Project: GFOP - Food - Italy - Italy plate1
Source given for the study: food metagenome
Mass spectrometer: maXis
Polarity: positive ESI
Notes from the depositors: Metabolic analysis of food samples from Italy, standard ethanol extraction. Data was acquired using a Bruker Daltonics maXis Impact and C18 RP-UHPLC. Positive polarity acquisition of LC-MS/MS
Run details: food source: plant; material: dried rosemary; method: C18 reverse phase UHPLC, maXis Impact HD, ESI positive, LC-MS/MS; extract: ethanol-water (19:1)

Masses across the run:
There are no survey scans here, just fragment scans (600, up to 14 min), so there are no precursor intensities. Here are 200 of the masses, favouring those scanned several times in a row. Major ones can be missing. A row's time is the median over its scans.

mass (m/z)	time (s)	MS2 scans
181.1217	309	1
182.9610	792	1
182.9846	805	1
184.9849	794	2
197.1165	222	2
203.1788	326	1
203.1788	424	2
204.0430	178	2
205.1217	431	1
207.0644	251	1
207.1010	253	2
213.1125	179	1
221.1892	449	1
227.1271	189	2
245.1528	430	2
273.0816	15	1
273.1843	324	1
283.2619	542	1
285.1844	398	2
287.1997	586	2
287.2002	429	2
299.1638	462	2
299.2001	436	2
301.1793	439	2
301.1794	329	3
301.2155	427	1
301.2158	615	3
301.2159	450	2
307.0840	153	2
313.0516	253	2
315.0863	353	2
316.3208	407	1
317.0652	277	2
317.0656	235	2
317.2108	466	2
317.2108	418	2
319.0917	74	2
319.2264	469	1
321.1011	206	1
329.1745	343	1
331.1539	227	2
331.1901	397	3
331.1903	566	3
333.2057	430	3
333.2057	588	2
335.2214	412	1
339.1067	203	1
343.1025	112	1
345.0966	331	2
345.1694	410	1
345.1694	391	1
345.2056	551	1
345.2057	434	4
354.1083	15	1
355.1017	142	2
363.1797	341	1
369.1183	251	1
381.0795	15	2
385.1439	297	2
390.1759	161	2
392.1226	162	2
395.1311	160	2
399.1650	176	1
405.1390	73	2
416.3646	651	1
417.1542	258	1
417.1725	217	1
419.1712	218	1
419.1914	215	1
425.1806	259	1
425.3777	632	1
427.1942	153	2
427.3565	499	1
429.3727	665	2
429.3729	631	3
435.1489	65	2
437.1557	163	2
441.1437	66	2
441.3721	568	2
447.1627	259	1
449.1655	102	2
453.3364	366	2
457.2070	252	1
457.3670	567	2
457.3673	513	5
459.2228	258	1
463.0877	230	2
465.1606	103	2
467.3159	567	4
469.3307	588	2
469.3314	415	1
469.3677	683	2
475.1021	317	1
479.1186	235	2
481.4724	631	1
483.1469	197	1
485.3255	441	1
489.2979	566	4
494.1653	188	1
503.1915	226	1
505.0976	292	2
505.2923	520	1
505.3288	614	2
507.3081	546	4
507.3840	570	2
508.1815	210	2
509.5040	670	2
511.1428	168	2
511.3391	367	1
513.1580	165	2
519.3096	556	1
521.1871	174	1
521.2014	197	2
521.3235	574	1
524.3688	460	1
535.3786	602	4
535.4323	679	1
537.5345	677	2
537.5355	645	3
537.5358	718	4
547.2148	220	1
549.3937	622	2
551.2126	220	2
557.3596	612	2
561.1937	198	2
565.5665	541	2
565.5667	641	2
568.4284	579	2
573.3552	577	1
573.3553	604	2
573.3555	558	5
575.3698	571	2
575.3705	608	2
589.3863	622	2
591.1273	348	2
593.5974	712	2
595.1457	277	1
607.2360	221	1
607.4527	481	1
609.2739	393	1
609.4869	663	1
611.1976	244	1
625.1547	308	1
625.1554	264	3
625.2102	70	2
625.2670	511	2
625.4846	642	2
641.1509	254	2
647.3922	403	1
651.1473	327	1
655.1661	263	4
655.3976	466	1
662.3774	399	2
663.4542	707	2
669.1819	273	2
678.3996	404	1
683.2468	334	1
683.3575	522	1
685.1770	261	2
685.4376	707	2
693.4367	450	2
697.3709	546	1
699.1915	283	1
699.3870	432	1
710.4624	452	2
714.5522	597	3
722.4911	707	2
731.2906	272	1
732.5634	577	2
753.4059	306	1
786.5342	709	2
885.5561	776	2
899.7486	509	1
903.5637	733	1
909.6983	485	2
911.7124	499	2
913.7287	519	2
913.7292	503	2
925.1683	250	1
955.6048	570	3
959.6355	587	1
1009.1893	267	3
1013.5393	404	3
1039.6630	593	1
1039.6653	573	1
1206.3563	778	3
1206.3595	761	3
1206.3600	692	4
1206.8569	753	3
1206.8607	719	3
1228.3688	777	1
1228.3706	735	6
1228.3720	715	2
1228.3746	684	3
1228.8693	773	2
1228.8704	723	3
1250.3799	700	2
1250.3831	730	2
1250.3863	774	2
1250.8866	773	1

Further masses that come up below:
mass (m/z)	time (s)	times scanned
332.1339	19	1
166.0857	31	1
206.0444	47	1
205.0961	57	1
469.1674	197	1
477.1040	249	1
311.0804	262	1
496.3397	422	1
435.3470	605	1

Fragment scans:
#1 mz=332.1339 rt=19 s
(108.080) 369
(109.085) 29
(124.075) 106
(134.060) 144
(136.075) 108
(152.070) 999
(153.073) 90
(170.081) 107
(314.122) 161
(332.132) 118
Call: Tentatively Pyridoxine + O-Hex, Cc1ncc(COC2OC(CO)C(O)C(O)C2O)c(CO)c1O or a related isomer (C14H21NO8, [M+H]+). Class: Pyridines and derivatives.
Structure candidates for C14H21NO8 [M+H]+, most likely first:
- Pyridoxine + O-Hex, Cc1ncc(COC2OC(CO)C(O)C(O)C2O)c(CO)c1O: 24%
- Cc1ncc(COCC2OC(O)C(O)C(O)C2O)c(CO)c1O: 6%
- Cc1ncc(COC2(CO)OC(CO)C(O)C2O)c(CO)c1O: 4%
- other: 66%
Annotated peaks:
- 108.080 = C7H10N+
- 124.075 = C7H10NO+
- 134.060 = C8H8NO+
- 136.075 = C8H10NO+
- 152.070 = C8H10NO2+
- 170.081 = C8H12NO3+
- 314.122 = C14H20NO7+
- 332.132 = C14H22NO8+ precursor

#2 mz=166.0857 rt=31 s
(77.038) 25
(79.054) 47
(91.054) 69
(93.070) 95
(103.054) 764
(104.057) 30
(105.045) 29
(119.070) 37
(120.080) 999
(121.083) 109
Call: C9H11NO2, seen as [M+H]+. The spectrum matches Phenylalanine, NC(Cc1ccccc1)C(=O)O (MSI level 2). Isomers are not excluded. Compound class: Organic acids and derivatives / Carboxylic acids and derivatives.
Annotated peaks:
- 79.054 = C6H7+ from *c1ccccc1
- 91.054 = C7H7+ benzyl/tropylium
- 93.070 = C7H9+ from *Cc1ccccc1
- 103.054 = C8H7+
- 120.080 = C8H10N+ phenylalanine immonium

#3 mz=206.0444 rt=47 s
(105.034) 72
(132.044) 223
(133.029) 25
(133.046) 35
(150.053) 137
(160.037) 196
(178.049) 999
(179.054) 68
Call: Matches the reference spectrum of xanthurenic acid. Formula C10H7NO4, ion [M+H]+, structure O=C(O)c1cc(=O)c2cccc(O)c2[nH]1. Belongs to Quinolines and derivatives.
Annotated peaks:
- 132.044 = C8H6NO+
- 178.049 = C9H8NO3+

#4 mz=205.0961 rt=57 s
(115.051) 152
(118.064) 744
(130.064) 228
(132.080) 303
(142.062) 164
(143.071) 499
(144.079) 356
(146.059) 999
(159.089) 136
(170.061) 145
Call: Neutral formula C11H12N2O2 ([M+H]+); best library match Tryptophan, SMILES NC(Cc1c[nH]c2ccccc12)C(=O)O. Belongs to Organoheterocyclic compounds / Indoles and derivatives.
Annotated peaks:
- 115.051 = C4H7N2O2+
- 118.064 = C8H8N+ from *c1c[nH]c2ccccc12
- 130.064 = C9H8N+ indolylmethyl (quinolinium)
- 132.080 = C9H10N+ from *Cc1c[nH]c2ccccc12
- 146.059 = C9H8NO+

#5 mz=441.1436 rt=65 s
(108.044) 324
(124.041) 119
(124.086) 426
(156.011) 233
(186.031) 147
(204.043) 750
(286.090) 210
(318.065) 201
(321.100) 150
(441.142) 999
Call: Likely Cc1cc(C)nc(NS(=O)(=O)c2ccc(NC3OC(CO)C(O)C(O)C3O)cc2)n1 (C18H24N4O7S, [M+H]+). Class: Benzene and substituted derivatives.
Structure candidates for C18H24N4O7S [M+H]+, most likely first:
- Cc1cc(C)nc(NS(=O)(=O)c2ccc(NC3OC(CO)C(O)C(O)C3O)cc2)n1: 75%
- other: 25%
Annotated peaks:
- 108.044 = C6H6NO+
- 124.086 = C6H10N3+ from *Nc1nc(C)cc(C)n1
- 156.011 = C6H6NO2S+
- 186.031 = C11H6O3+•
- 318.065 = C15H14N2O4S+•
- 441.142 = C18H25N4O7S+ precursor

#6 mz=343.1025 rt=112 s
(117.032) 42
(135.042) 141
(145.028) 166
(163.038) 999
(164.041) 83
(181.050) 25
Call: Tentatively Caffeic acid hexoside, O=C(C=Cc1ccc(O)c(O)c1)OC1OC(CO)C(O)C(O)C1O or a related isomer (C15H18O9, [M+H]+). Class: Cinnamic acids and derivatives.
Annotated peaks:
- 117.032 = C8H5O+
- 145.028 = C9H5O2+
- 163.038 = C9H7O3+

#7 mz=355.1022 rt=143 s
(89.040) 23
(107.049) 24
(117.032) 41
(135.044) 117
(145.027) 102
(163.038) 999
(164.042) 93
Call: [M+H]+, C16H18O9, O=C(C=Cc1ccc(O)c(O)c1)OC1CC(O)(C(=O)O)CC(O)C1O, Chlorogenic Acid [level 2] Could also be Cryptochlorogenic acid (O=C(C=Cc1ccc(O)c(O)c1)OC1C(O)CC(O)(C(=O)O)CC1O). (Organic oxygen compounds / Organooxygen compounds).
Annotated peaks:
- 117.032 = C8H5O+
- 135.044 = C8H7O2+
- 145.027 = C9H5O2+
- 163.038 = C9H7O3+

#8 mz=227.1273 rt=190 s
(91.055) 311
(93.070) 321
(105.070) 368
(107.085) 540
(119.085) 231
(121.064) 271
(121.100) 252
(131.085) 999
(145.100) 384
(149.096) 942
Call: [M+H]+ of 12-hydroxyjasmonic acid (C12H18O4); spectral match. O=C(O)CC1CCC(=O)C1CC=CCCO. (Fatty Acyls).
Annotated peaks:
- 93.070 = C7H9+
- 105.070 = C8H9+
- 107.085 = C8H11+
- 119.085 = C9H11+
- 121.064 = C8H9O+
- 121.100 = C9H13+
- 131.085 = C10H11+
- 145.100 = C11H13+
- 149.096 = C10H13O+

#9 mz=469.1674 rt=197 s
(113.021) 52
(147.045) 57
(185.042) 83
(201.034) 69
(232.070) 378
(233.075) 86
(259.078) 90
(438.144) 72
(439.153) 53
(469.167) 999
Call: Tentatively COc1cc(C=CCO)cc(OC)c1OC(CO)COC1OC(CO)C(O)C(O)C1O or a related isomer (C20H30O11, [M+Na]+). Class: Organooxygen compounds.
Annotated peaks:
- 113.021 = C3H6NaO3+
- 185.042 = C6H10NaO5+
- 232.070 = C11H13NaO4+•
- 259.078 = C9H16NaO7+
- 439.153 = C19H28NaO10+
- 469.167 = C20H30NaO11+ precursor

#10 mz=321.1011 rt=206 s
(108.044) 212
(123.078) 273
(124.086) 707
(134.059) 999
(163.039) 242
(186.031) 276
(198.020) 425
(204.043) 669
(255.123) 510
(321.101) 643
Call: Level 2: N4-Acetylsulfamethazine | C14H16N4O3S | [M+H]+ | CC(=O)Nc1ccc(S(=O)(=O)Nc2nc(C)cc(C)n2)cc1. (Benzenoids / Benzene and substituted derivatives).
Annotated peaks:
- 123.078 = C6H9N3+•
- 124.086 = C6H10N3+ from *Nc1nc(C)cc(C)n1
- 134.059 = C8H8NO+ from *c1ccc(NC(C)=O)cc1
- 186.031 = C11H6O3+•
- 198.020 = C6H6N4O2S+•
- 204.043 = C6H10N3O3S+
- 255.123 = C14H15N4O+
- 321.101 = C14H17N4O3S+ precursor

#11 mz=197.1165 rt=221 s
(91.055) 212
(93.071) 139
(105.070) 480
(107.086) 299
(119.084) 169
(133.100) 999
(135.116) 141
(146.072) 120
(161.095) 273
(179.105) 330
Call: C11H16O3, seen as [M+H]+. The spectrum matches Loliolide, CC1(C)CC(O)CC2(C)OC(=O)C=C12 (MSI level 2). Compound class: Organoheterocyclic compounds > Benzofurans.
Annotated peaks:
- 91.055 = C7H7+
- 105.070 = C8H9+
- 107.086 = C8H11+
- 119.084 = C9H11+
- 133.100 = C10H13+
- 135.116 = C10H15+
- 146.072 = C10H10O+•
- 161.095 = C11H13O+

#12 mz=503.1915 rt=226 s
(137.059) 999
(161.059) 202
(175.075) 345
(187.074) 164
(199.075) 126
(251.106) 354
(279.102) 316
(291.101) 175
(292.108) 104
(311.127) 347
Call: C26H32O11, seen as [M+H-H2O]+. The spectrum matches Dehydrodiconiferyl alcohol 4-O-beta-D-glucopyranoside, c1c(C=CCO)cc(OC)c2c1C(CO)C(c1ccc(OC3OC(CO)C(O)C(O)C3O)c(OC)c1)O2 (MSI level 2). Stereochemistry is not determined. Belongs to Phenylpropanoids and polyketides > 2-arylbenzofuran flavonoids.
Annotated peaks:
- 137.059 = C8H9O2+
- 161.059 = C10H9O2+
- 175.075 = C11H11O2+
- 187.074 = C12H11O2+
- 199.075 = C13H11O2+
- 251.106 = C17H15O2+
- 279.102 = C18H15O3+
- 291.101 = C19H15O3+
- 292.108 = C19H16O3+•
- 311.127 = C19H19O4+

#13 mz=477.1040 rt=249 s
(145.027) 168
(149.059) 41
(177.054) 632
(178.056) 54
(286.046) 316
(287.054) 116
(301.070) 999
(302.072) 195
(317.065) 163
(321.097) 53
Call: Tentatively Diosmetin 7-glucuronide, COc1ccc(-c2cc(=O)c3c(O)cc(OC4OC(C(=O)O)C(O)C(O)C4O)cc3o2)cc1O or a related isomer (C22H20O12, [M+H]+). Class: Flavonoids.
Annotated peaks:
- 145.027 = C9H5O2+
- 149.059 = C9H9O2+
- 177.054 = C10H9O3+
- 286.046 = C15H10O6+•
- 287.054 = C15H11O6+
- 301.070 = C16H13O6+
- 317.065 = C16H13O7+
- 321.097 = C16H17O7+

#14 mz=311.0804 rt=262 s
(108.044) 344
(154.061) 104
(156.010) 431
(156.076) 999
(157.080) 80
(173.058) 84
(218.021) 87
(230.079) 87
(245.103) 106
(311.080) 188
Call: Likely Sulfadimethoxine, COc1cc(NS(=O)(=O)c2ccc(N)cc2)nc(OC)n1 (C12H14N4O4S, [M+H]+). Class: Benzene and substituted derivatives.
Structure candidates for C12H14N4O4S [M+H]+, most likely first:
- Sulfadimethoxine, COc1cc(NS(=O)(=O)c2ccc(N)cc2)nc(OC)n1: 79%
- sulphamoprine, COc1cc(OC)nc(NS(=O)(=O)c2ccc(N)cc2)n1: 9%
- Sulfadoxine, COc1ncnc(NS(=O)(=O)c2ccc(N)cc2)c1OC: 5%
- other: 7%
Annotated peaks:
- 108.044 = C6H6NO+
- 154.061 = C6H8N3O2+ from *Nc1cc(OC)nc(OC)n1
- 156.010 = C6H6NO2S+ from *S(=O)(=O)c1ccc(N)cc1
- 156.076 = C6H10N3O2+ from *Nc1cc(OC)nc(OC)n1
- 218.021 = C6H8N3O4S+ from *S(=O)(=O)Nc1cc(OC)nc(OC)n1
- 245.103 = C12H13N4O2+
- 311.080 = C12H15N4O4S+ precursor

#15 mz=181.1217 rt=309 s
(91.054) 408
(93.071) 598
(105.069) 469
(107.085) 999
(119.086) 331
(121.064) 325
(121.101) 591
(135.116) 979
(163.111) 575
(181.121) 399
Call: Likely Dihydroactinidiolide, CC1(C)CCCC2(C)OC(=O)C=C12 (C11H16O2, [M+H]+). Class: Benzofurans.
Structure candidates for C11H16O2 [M+H]+, most likely first:
- Dihydroactinidiolide, CC1(C)CCCC2(C)OC(=O)C=C12: 80%
- other: 20%
Annotated peaks:
- 91.054 = C7H7+
- 105.069 = C8H9+
- 107.085 = C8H11+
- 119.086 = C9H11+
- 121.064 = C8H9O+
- 121.101 = C9H13+
- 135.116 = C10H15+
- 163.111 = C11H15O+
- 181.121 = C11H17O2+ precursor

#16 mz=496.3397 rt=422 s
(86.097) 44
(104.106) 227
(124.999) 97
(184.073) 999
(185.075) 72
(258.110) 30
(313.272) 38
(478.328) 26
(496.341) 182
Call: lysophosphatidylcholine; LPC 16:0; C24H50NO7P; [M+H]+.
Annotated peaks:
- 86.097 = C5H12N+
- 104.106 = C5H14NO+
- 124.999 = C2H6O4P+
- 184.073 = C5H15NO4P+
- 496.341 = C24H51NO7P+ precursor

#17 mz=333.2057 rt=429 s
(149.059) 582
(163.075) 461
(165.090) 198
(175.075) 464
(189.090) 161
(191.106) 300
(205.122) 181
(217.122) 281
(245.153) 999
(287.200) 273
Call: [M+H]+ of C20H28O4; probably Carnosic acid, CC(C)c1cc2c(c(O)c1O)C1(C(=O)O)CCCC(C)(C)C1CC2 or a near isomer. Class: Prenol lipids.
Structure candidates for C20H28O4 [M+H]+, most likely first:
- Carnosic acid, CC(C)c1cc2c(c(O)c1O)C1(C(=O)O)CCCC(C)(C)C1CC2: 31%
- CC(C)c1cc(O)c2c(c1O)CCC1C(C)(C)CCCC21C(=O)O: 9%
- CC(C)c1cc2c(c(O)c1O)C1(OC=O)CCCC(C)(C)C1CC2: 9%
- other: 51%
Annotated peaks:
- 149.059 = C9H9O2+
- 163.075 = C10H11O2+
- 165.090 = C10H13O2+
- 175.075 = C11H11O2+
- 189.090 = C12H13O2+
- 191.106 = C12H15O2+
- 205.122 = C13H17O2+
- 217.122 = C14H17O2+
- 245.153 = C16H21O2+
- 287.200 = C19H27O2+

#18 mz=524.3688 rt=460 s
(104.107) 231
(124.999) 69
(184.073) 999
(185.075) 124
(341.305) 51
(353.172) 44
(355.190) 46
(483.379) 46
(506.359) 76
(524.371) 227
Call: Fragments are those of a lysophosphatidylcholine. Mass fits LPC 18:0, C26H54NO7P, as [M+H]+.
Annotated peaks:
- 104.107 = C5H14NO+
- 124.999 = C2H6O4P+
- 184.073 = C5H15NO4P+
- 341.305 = C21H41O3+
- 353.172 = C15H30O7P+
- 506.359 = C26H53NO6P+
- 524.371 = C26H55NO7P+ precursor

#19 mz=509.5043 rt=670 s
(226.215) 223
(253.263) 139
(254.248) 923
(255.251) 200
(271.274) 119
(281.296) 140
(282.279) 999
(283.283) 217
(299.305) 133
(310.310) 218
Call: Tentatively N-[2-(tetradecanoylamino)ethyl]hexadecanamide, CCCCCCCCCCCCCCCC(=O)NCCNC(=O)CCCCCCCCCCCCC or a related isomer (C32H64N2O2, [M+H]+). Class: Fatty Acyls.
Annotated peaks:
- 226.215 = C14H28NO+
- 253.263 = C16H33N2+
- 254.248 = C16H32NO+
- 271.274 = C16H35N2O+
- 282.279 = C18H36NO+
- 299.305 = C18H39N2O+
- 310.310 = C20H40NO+

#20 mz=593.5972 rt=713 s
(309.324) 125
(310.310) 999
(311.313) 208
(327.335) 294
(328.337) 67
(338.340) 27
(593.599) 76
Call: [M+H]+ of C38H76N2O2; probably CCCCCCCCCCCCCCCCCC(=O)NCCNC(=O)CCCCCCCCCCCCCCCCC or a near isomer. Class: Fatty Acyls.
Annotated peaks:
- 309.324 = C20H41N2+
- 310.310 = C20H40NO+
- 327.335 = C20H43N2O+
- 593.599 = C38H77N2O2+ precursor

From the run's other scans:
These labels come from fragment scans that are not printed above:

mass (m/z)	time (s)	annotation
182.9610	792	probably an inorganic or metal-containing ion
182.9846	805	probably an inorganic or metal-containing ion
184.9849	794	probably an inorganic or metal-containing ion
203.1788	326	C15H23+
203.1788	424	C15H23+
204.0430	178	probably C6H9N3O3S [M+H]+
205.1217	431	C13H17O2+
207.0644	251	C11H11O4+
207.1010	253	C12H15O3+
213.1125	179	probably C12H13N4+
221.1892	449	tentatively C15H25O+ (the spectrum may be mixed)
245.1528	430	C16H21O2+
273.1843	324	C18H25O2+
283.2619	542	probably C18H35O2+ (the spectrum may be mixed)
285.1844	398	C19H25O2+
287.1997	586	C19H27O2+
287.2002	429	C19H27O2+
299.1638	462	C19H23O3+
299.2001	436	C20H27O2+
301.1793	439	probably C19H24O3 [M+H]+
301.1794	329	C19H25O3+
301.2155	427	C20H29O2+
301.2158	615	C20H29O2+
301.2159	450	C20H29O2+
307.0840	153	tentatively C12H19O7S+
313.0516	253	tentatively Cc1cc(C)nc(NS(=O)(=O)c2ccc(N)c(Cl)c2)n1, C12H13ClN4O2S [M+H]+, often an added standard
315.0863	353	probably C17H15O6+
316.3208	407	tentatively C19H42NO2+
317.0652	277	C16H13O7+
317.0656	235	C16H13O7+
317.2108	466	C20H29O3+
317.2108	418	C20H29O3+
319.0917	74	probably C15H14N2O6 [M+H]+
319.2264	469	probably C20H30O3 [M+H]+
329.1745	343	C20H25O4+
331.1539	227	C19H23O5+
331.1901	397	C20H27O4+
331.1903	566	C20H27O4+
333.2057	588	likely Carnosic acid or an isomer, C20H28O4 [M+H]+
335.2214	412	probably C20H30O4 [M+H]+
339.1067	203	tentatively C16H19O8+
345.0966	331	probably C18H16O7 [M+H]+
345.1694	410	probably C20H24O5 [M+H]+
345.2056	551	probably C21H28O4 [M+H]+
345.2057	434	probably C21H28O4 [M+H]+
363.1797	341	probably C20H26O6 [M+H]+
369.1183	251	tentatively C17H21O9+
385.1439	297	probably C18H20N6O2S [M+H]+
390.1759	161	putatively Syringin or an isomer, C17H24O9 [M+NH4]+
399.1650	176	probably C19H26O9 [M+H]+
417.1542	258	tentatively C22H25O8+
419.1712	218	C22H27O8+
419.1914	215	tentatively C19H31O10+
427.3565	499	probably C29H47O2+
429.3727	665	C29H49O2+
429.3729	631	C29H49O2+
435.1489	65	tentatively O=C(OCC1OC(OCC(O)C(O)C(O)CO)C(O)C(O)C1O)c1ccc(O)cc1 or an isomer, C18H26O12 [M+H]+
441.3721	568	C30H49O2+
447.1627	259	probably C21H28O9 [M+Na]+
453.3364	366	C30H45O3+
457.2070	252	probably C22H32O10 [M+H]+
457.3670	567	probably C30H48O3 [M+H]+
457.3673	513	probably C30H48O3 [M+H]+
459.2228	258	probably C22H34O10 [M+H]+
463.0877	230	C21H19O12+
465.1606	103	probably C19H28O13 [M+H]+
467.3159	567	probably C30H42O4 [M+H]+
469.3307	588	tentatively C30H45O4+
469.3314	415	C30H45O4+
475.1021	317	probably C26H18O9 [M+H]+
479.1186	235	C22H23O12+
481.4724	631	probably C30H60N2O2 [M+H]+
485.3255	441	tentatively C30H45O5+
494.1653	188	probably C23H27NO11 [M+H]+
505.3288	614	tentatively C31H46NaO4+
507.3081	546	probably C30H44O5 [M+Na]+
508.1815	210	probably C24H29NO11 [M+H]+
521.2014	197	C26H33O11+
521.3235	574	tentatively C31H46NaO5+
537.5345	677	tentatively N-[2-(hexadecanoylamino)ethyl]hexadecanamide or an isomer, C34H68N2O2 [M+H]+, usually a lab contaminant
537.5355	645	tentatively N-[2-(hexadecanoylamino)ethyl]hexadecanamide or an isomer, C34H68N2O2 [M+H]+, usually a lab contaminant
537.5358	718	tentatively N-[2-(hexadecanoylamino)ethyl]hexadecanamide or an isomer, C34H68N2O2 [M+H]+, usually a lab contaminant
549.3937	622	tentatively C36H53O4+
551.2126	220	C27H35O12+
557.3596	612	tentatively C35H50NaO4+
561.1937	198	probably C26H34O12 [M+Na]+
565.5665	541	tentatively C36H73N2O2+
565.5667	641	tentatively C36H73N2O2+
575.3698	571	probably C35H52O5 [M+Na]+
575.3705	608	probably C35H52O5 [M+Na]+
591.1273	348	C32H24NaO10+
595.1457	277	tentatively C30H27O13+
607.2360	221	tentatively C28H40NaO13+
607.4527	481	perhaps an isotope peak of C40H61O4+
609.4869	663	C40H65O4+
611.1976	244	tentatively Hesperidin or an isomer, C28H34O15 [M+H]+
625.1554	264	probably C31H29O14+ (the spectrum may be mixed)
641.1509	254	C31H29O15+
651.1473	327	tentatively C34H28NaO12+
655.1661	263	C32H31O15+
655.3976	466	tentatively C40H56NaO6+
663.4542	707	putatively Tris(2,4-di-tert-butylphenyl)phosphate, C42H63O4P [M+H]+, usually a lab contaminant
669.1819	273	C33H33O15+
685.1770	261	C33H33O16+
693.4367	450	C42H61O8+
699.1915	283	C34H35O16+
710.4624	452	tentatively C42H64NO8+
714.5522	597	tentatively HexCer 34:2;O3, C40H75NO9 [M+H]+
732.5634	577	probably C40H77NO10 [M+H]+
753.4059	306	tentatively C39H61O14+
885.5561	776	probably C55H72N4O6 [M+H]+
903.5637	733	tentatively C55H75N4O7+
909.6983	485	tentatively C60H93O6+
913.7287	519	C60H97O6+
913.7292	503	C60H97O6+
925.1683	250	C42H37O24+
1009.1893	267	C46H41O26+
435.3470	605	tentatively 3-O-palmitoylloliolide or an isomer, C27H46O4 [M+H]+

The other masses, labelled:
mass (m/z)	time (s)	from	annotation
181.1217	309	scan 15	likely Dihydroactinidiolide, C11H16O2 [M+H]+
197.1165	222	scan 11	putatively Loliolide, C11H16O3 [M+H]+
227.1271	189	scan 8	putatively 12-hydroxyjasmonic acid, C12H18O4 [M+H]+
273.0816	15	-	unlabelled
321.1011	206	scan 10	putatively N4-Acetylsulfamethazine, C14H16N4O3S [M+H]+
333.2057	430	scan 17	likely Carnosic acid or an isomer, C20H28O4 [M+H]+
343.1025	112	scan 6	tentatively Caffeic acid hexoside or an isomer, C15H18O9 [M+H]+
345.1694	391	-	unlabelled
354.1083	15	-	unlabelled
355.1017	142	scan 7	putatively Chlorogenic Acid or an isomer, C16H18O9 [M+H]+
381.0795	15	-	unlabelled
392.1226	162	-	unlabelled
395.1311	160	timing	probably [M+Na]+ of the molecule that gives 390.1759 (putatively Syringin or an isomer)
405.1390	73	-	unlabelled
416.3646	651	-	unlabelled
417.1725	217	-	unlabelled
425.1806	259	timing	probably [M+H]+ of the molecule that gives 447.1627 (C21H28O9)
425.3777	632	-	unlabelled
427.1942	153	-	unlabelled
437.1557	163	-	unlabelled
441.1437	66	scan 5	likely Cc1cc(C)nc(NS(=O)(=O)c2ccc(NC3OC(CO)C(O)C(O)C3O)cc2)n1, C18H24N4O7S [M+H]+
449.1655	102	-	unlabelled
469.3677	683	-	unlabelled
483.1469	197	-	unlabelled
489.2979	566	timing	probably [M+Na]+ of the molecule that gives 467.3159 (C30H42O4)
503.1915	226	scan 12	putatively Dehydrodiconiferyl alcohol 4-O-beta-D-glucopyranoside or an isomer, C26H32O11 [M+H-H2O]+
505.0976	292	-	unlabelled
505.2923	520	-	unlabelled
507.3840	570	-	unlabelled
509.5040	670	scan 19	tentatively N-[2-(tetradecanoylamino)ethyl]hexadecanamide or an isomer, C32H64N2O2 [M+H]+, usually a lab contaminant
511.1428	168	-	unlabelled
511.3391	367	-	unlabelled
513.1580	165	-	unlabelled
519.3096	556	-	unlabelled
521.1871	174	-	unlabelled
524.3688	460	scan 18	LPC 18:0, C26H54NO7P [M+H]+
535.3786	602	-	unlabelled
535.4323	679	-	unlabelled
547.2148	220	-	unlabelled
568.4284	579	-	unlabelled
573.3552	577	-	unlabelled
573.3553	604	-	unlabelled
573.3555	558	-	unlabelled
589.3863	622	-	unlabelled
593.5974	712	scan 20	likely CCCCCCCCCCCCCCCCCC(=O)NCCNC(=O)CCCCCCCCCCCCCCCCC or an isomer, C38H76N2O2 [M+H]+, usually a lab contaminant
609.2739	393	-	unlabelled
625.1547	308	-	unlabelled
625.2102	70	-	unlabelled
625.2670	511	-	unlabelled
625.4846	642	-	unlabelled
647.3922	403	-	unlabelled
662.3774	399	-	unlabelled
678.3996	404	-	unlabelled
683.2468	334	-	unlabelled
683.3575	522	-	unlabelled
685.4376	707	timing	probably [M+Na]+ of the molecule that gives 663.4542 (putatively Tris(2,4-di-tert-butylphenyl)phosphate), usually a lab contaminant
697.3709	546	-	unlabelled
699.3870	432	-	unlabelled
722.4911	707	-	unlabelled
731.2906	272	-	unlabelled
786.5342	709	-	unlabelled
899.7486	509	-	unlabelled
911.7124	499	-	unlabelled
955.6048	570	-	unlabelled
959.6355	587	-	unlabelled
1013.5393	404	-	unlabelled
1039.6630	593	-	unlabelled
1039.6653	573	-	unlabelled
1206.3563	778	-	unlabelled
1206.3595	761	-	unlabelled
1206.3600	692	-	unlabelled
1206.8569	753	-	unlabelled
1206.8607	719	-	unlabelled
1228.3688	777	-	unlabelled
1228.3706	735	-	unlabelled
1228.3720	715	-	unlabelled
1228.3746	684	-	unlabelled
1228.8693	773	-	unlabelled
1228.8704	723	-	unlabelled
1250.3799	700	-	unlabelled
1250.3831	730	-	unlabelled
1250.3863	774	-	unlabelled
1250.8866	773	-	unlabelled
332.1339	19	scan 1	tentatively Pyridoxine + O-Hex or an isomer, C14H21NO8 [M+H]+
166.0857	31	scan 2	putatively Phenylalanine, C9H11NO2 [M+H]+
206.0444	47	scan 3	putatively xanthurenic acid, C10H7NO4 [M+H]+
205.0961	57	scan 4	putatively Tryptophan, C11H12N2O2 [M+H]+
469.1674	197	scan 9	tentatively COc1cc(C=CCO)cc(OC)c1OC(CO)COC1OC(CO)C(O)C(O)C1O or an isomer, C20H30O11 [M+Na]+
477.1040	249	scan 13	tentatively Diosmetin 7-glucuronide or an isomer, C22H20O12 [M+H]+
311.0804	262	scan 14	likely Sulfadimethoxine, C12H14N4O4S [M+H]+, often an added standard
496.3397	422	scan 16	LPC 16:0, C24H50NO7P [M+H]+

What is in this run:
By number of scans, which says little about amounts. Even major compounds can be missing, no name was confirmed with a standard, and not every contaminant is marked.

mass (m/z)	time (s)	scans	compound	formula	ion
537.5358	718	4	tentatively N-[2-(hexadecanoylamino)ethyl]hexadecanamide or an isomer, usually a lab contaminant	C34H68N2O2	[M+H]+
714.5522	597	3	tentatively HexCer 34:2;O3	C40H75NO9	[M+H]+
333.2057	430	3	likely Carnosic acid or an isomer	C20H28O4	[M+H]+
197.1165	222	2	putatively Loliolide	C11H16O3	[M+H]+
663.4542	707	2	putatively Tris(2,4-di-tert-butylphenyl)phosphate, usually a lab contaminant	C42H63O4P	[M+H]+
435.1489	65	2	tentatively O=C(OCC1OC(OCC(O)C(O)C(O)CO)C(O)C(O)C1O)c1ccc(O)cc1 or an isomer	C18H26O12	[M+H]+
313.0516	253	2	tentatively Cc1cc(C)nc(NS(=O)(=O)c2ccc(N)c(Cl)c2)n1, often an added standard	C12H13ClN4O2S	[M+H]+
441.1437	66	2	likely Cc1cc(C)nc(NS(=O)(=O)c2ccc(NC3OC(CO)C(O)C(O)C3O)cc2)n1	C18H24N4O7S	[M+H]+
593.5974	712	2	likely CCCCCCCCCCCCCCCCCC(=O)NCCNC(=O)CCCCCCCCCCCCCCCCC or an isomer, usually a lab contaminant	C38H76N2O2	[M+H]+
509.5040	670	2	tentatively N-[2-(tetradecanoylamino)ethyl]hexadecanamide or an isomer, usually a lab contaminant	C32H64N2O2	[M+H]+
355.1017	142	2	putatively Chlorogenic Acid or an isomer	C16H18O9	[M+H]+
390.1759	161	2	putatively Syringin or an isomer	C17H24O9	[M+NH4]+
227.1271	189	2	putatively 12-hydroxyjasmonic acid	C12H18O4	[M+H]+
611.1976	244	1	tentatively Hesperidin or an isomer	C28H34O15	[M+H]+
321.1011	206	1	putatively N4-Acetylsulfamethazine	C14H16N4O3S	[M+H]+
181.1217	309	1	likely Dihydroactinidiolide	C11H16O2	[M+H]+
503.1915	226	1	putatively Dehydrodiconiferyl alcohol 4-O-beta-D-glucopyranoside or an isomer	C26H32O11	[M+H-H2O]+
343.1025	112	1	tentatively Caffeic acid hexoside or an isomer	C15H18O9	[M+H]+
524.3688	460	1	LPC 18:0	C26H54NO7P	[M+H]+
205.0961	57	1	putatively Tryptophan	C11H12N2O2	[M+H]+
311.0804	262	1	likely Sulfadimethoxine, often an added standard	C12H14N4O4S	[M+H]+
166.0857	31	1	putatively Phenylalanine	C9H11NO2	[M+H]+
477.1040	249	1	tentatively Diosmetin 7-glucuronide or an isomer	C22H20O12	[M+H]+
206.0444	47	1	putatively xanthurenic acid	C10H7NO4	[M+H]+
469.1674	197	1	tentatively COc1cc(C=CCO)cc(OC)c1OC(CO)COC1OC(CO)C(O)C(O)C1O or an isomer	C20H30O11	[M+Na]+
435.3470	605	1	tentatively 3-O-palmitoylloliolide or an isomer	C27H46O4	[M+H]+
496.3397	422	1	LPC 16:0	C24H50NO7P	[M+H]+
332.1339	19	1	tentatively Pyridoxine + O-Hex or an isomer	C14H21NO8	[M+H]+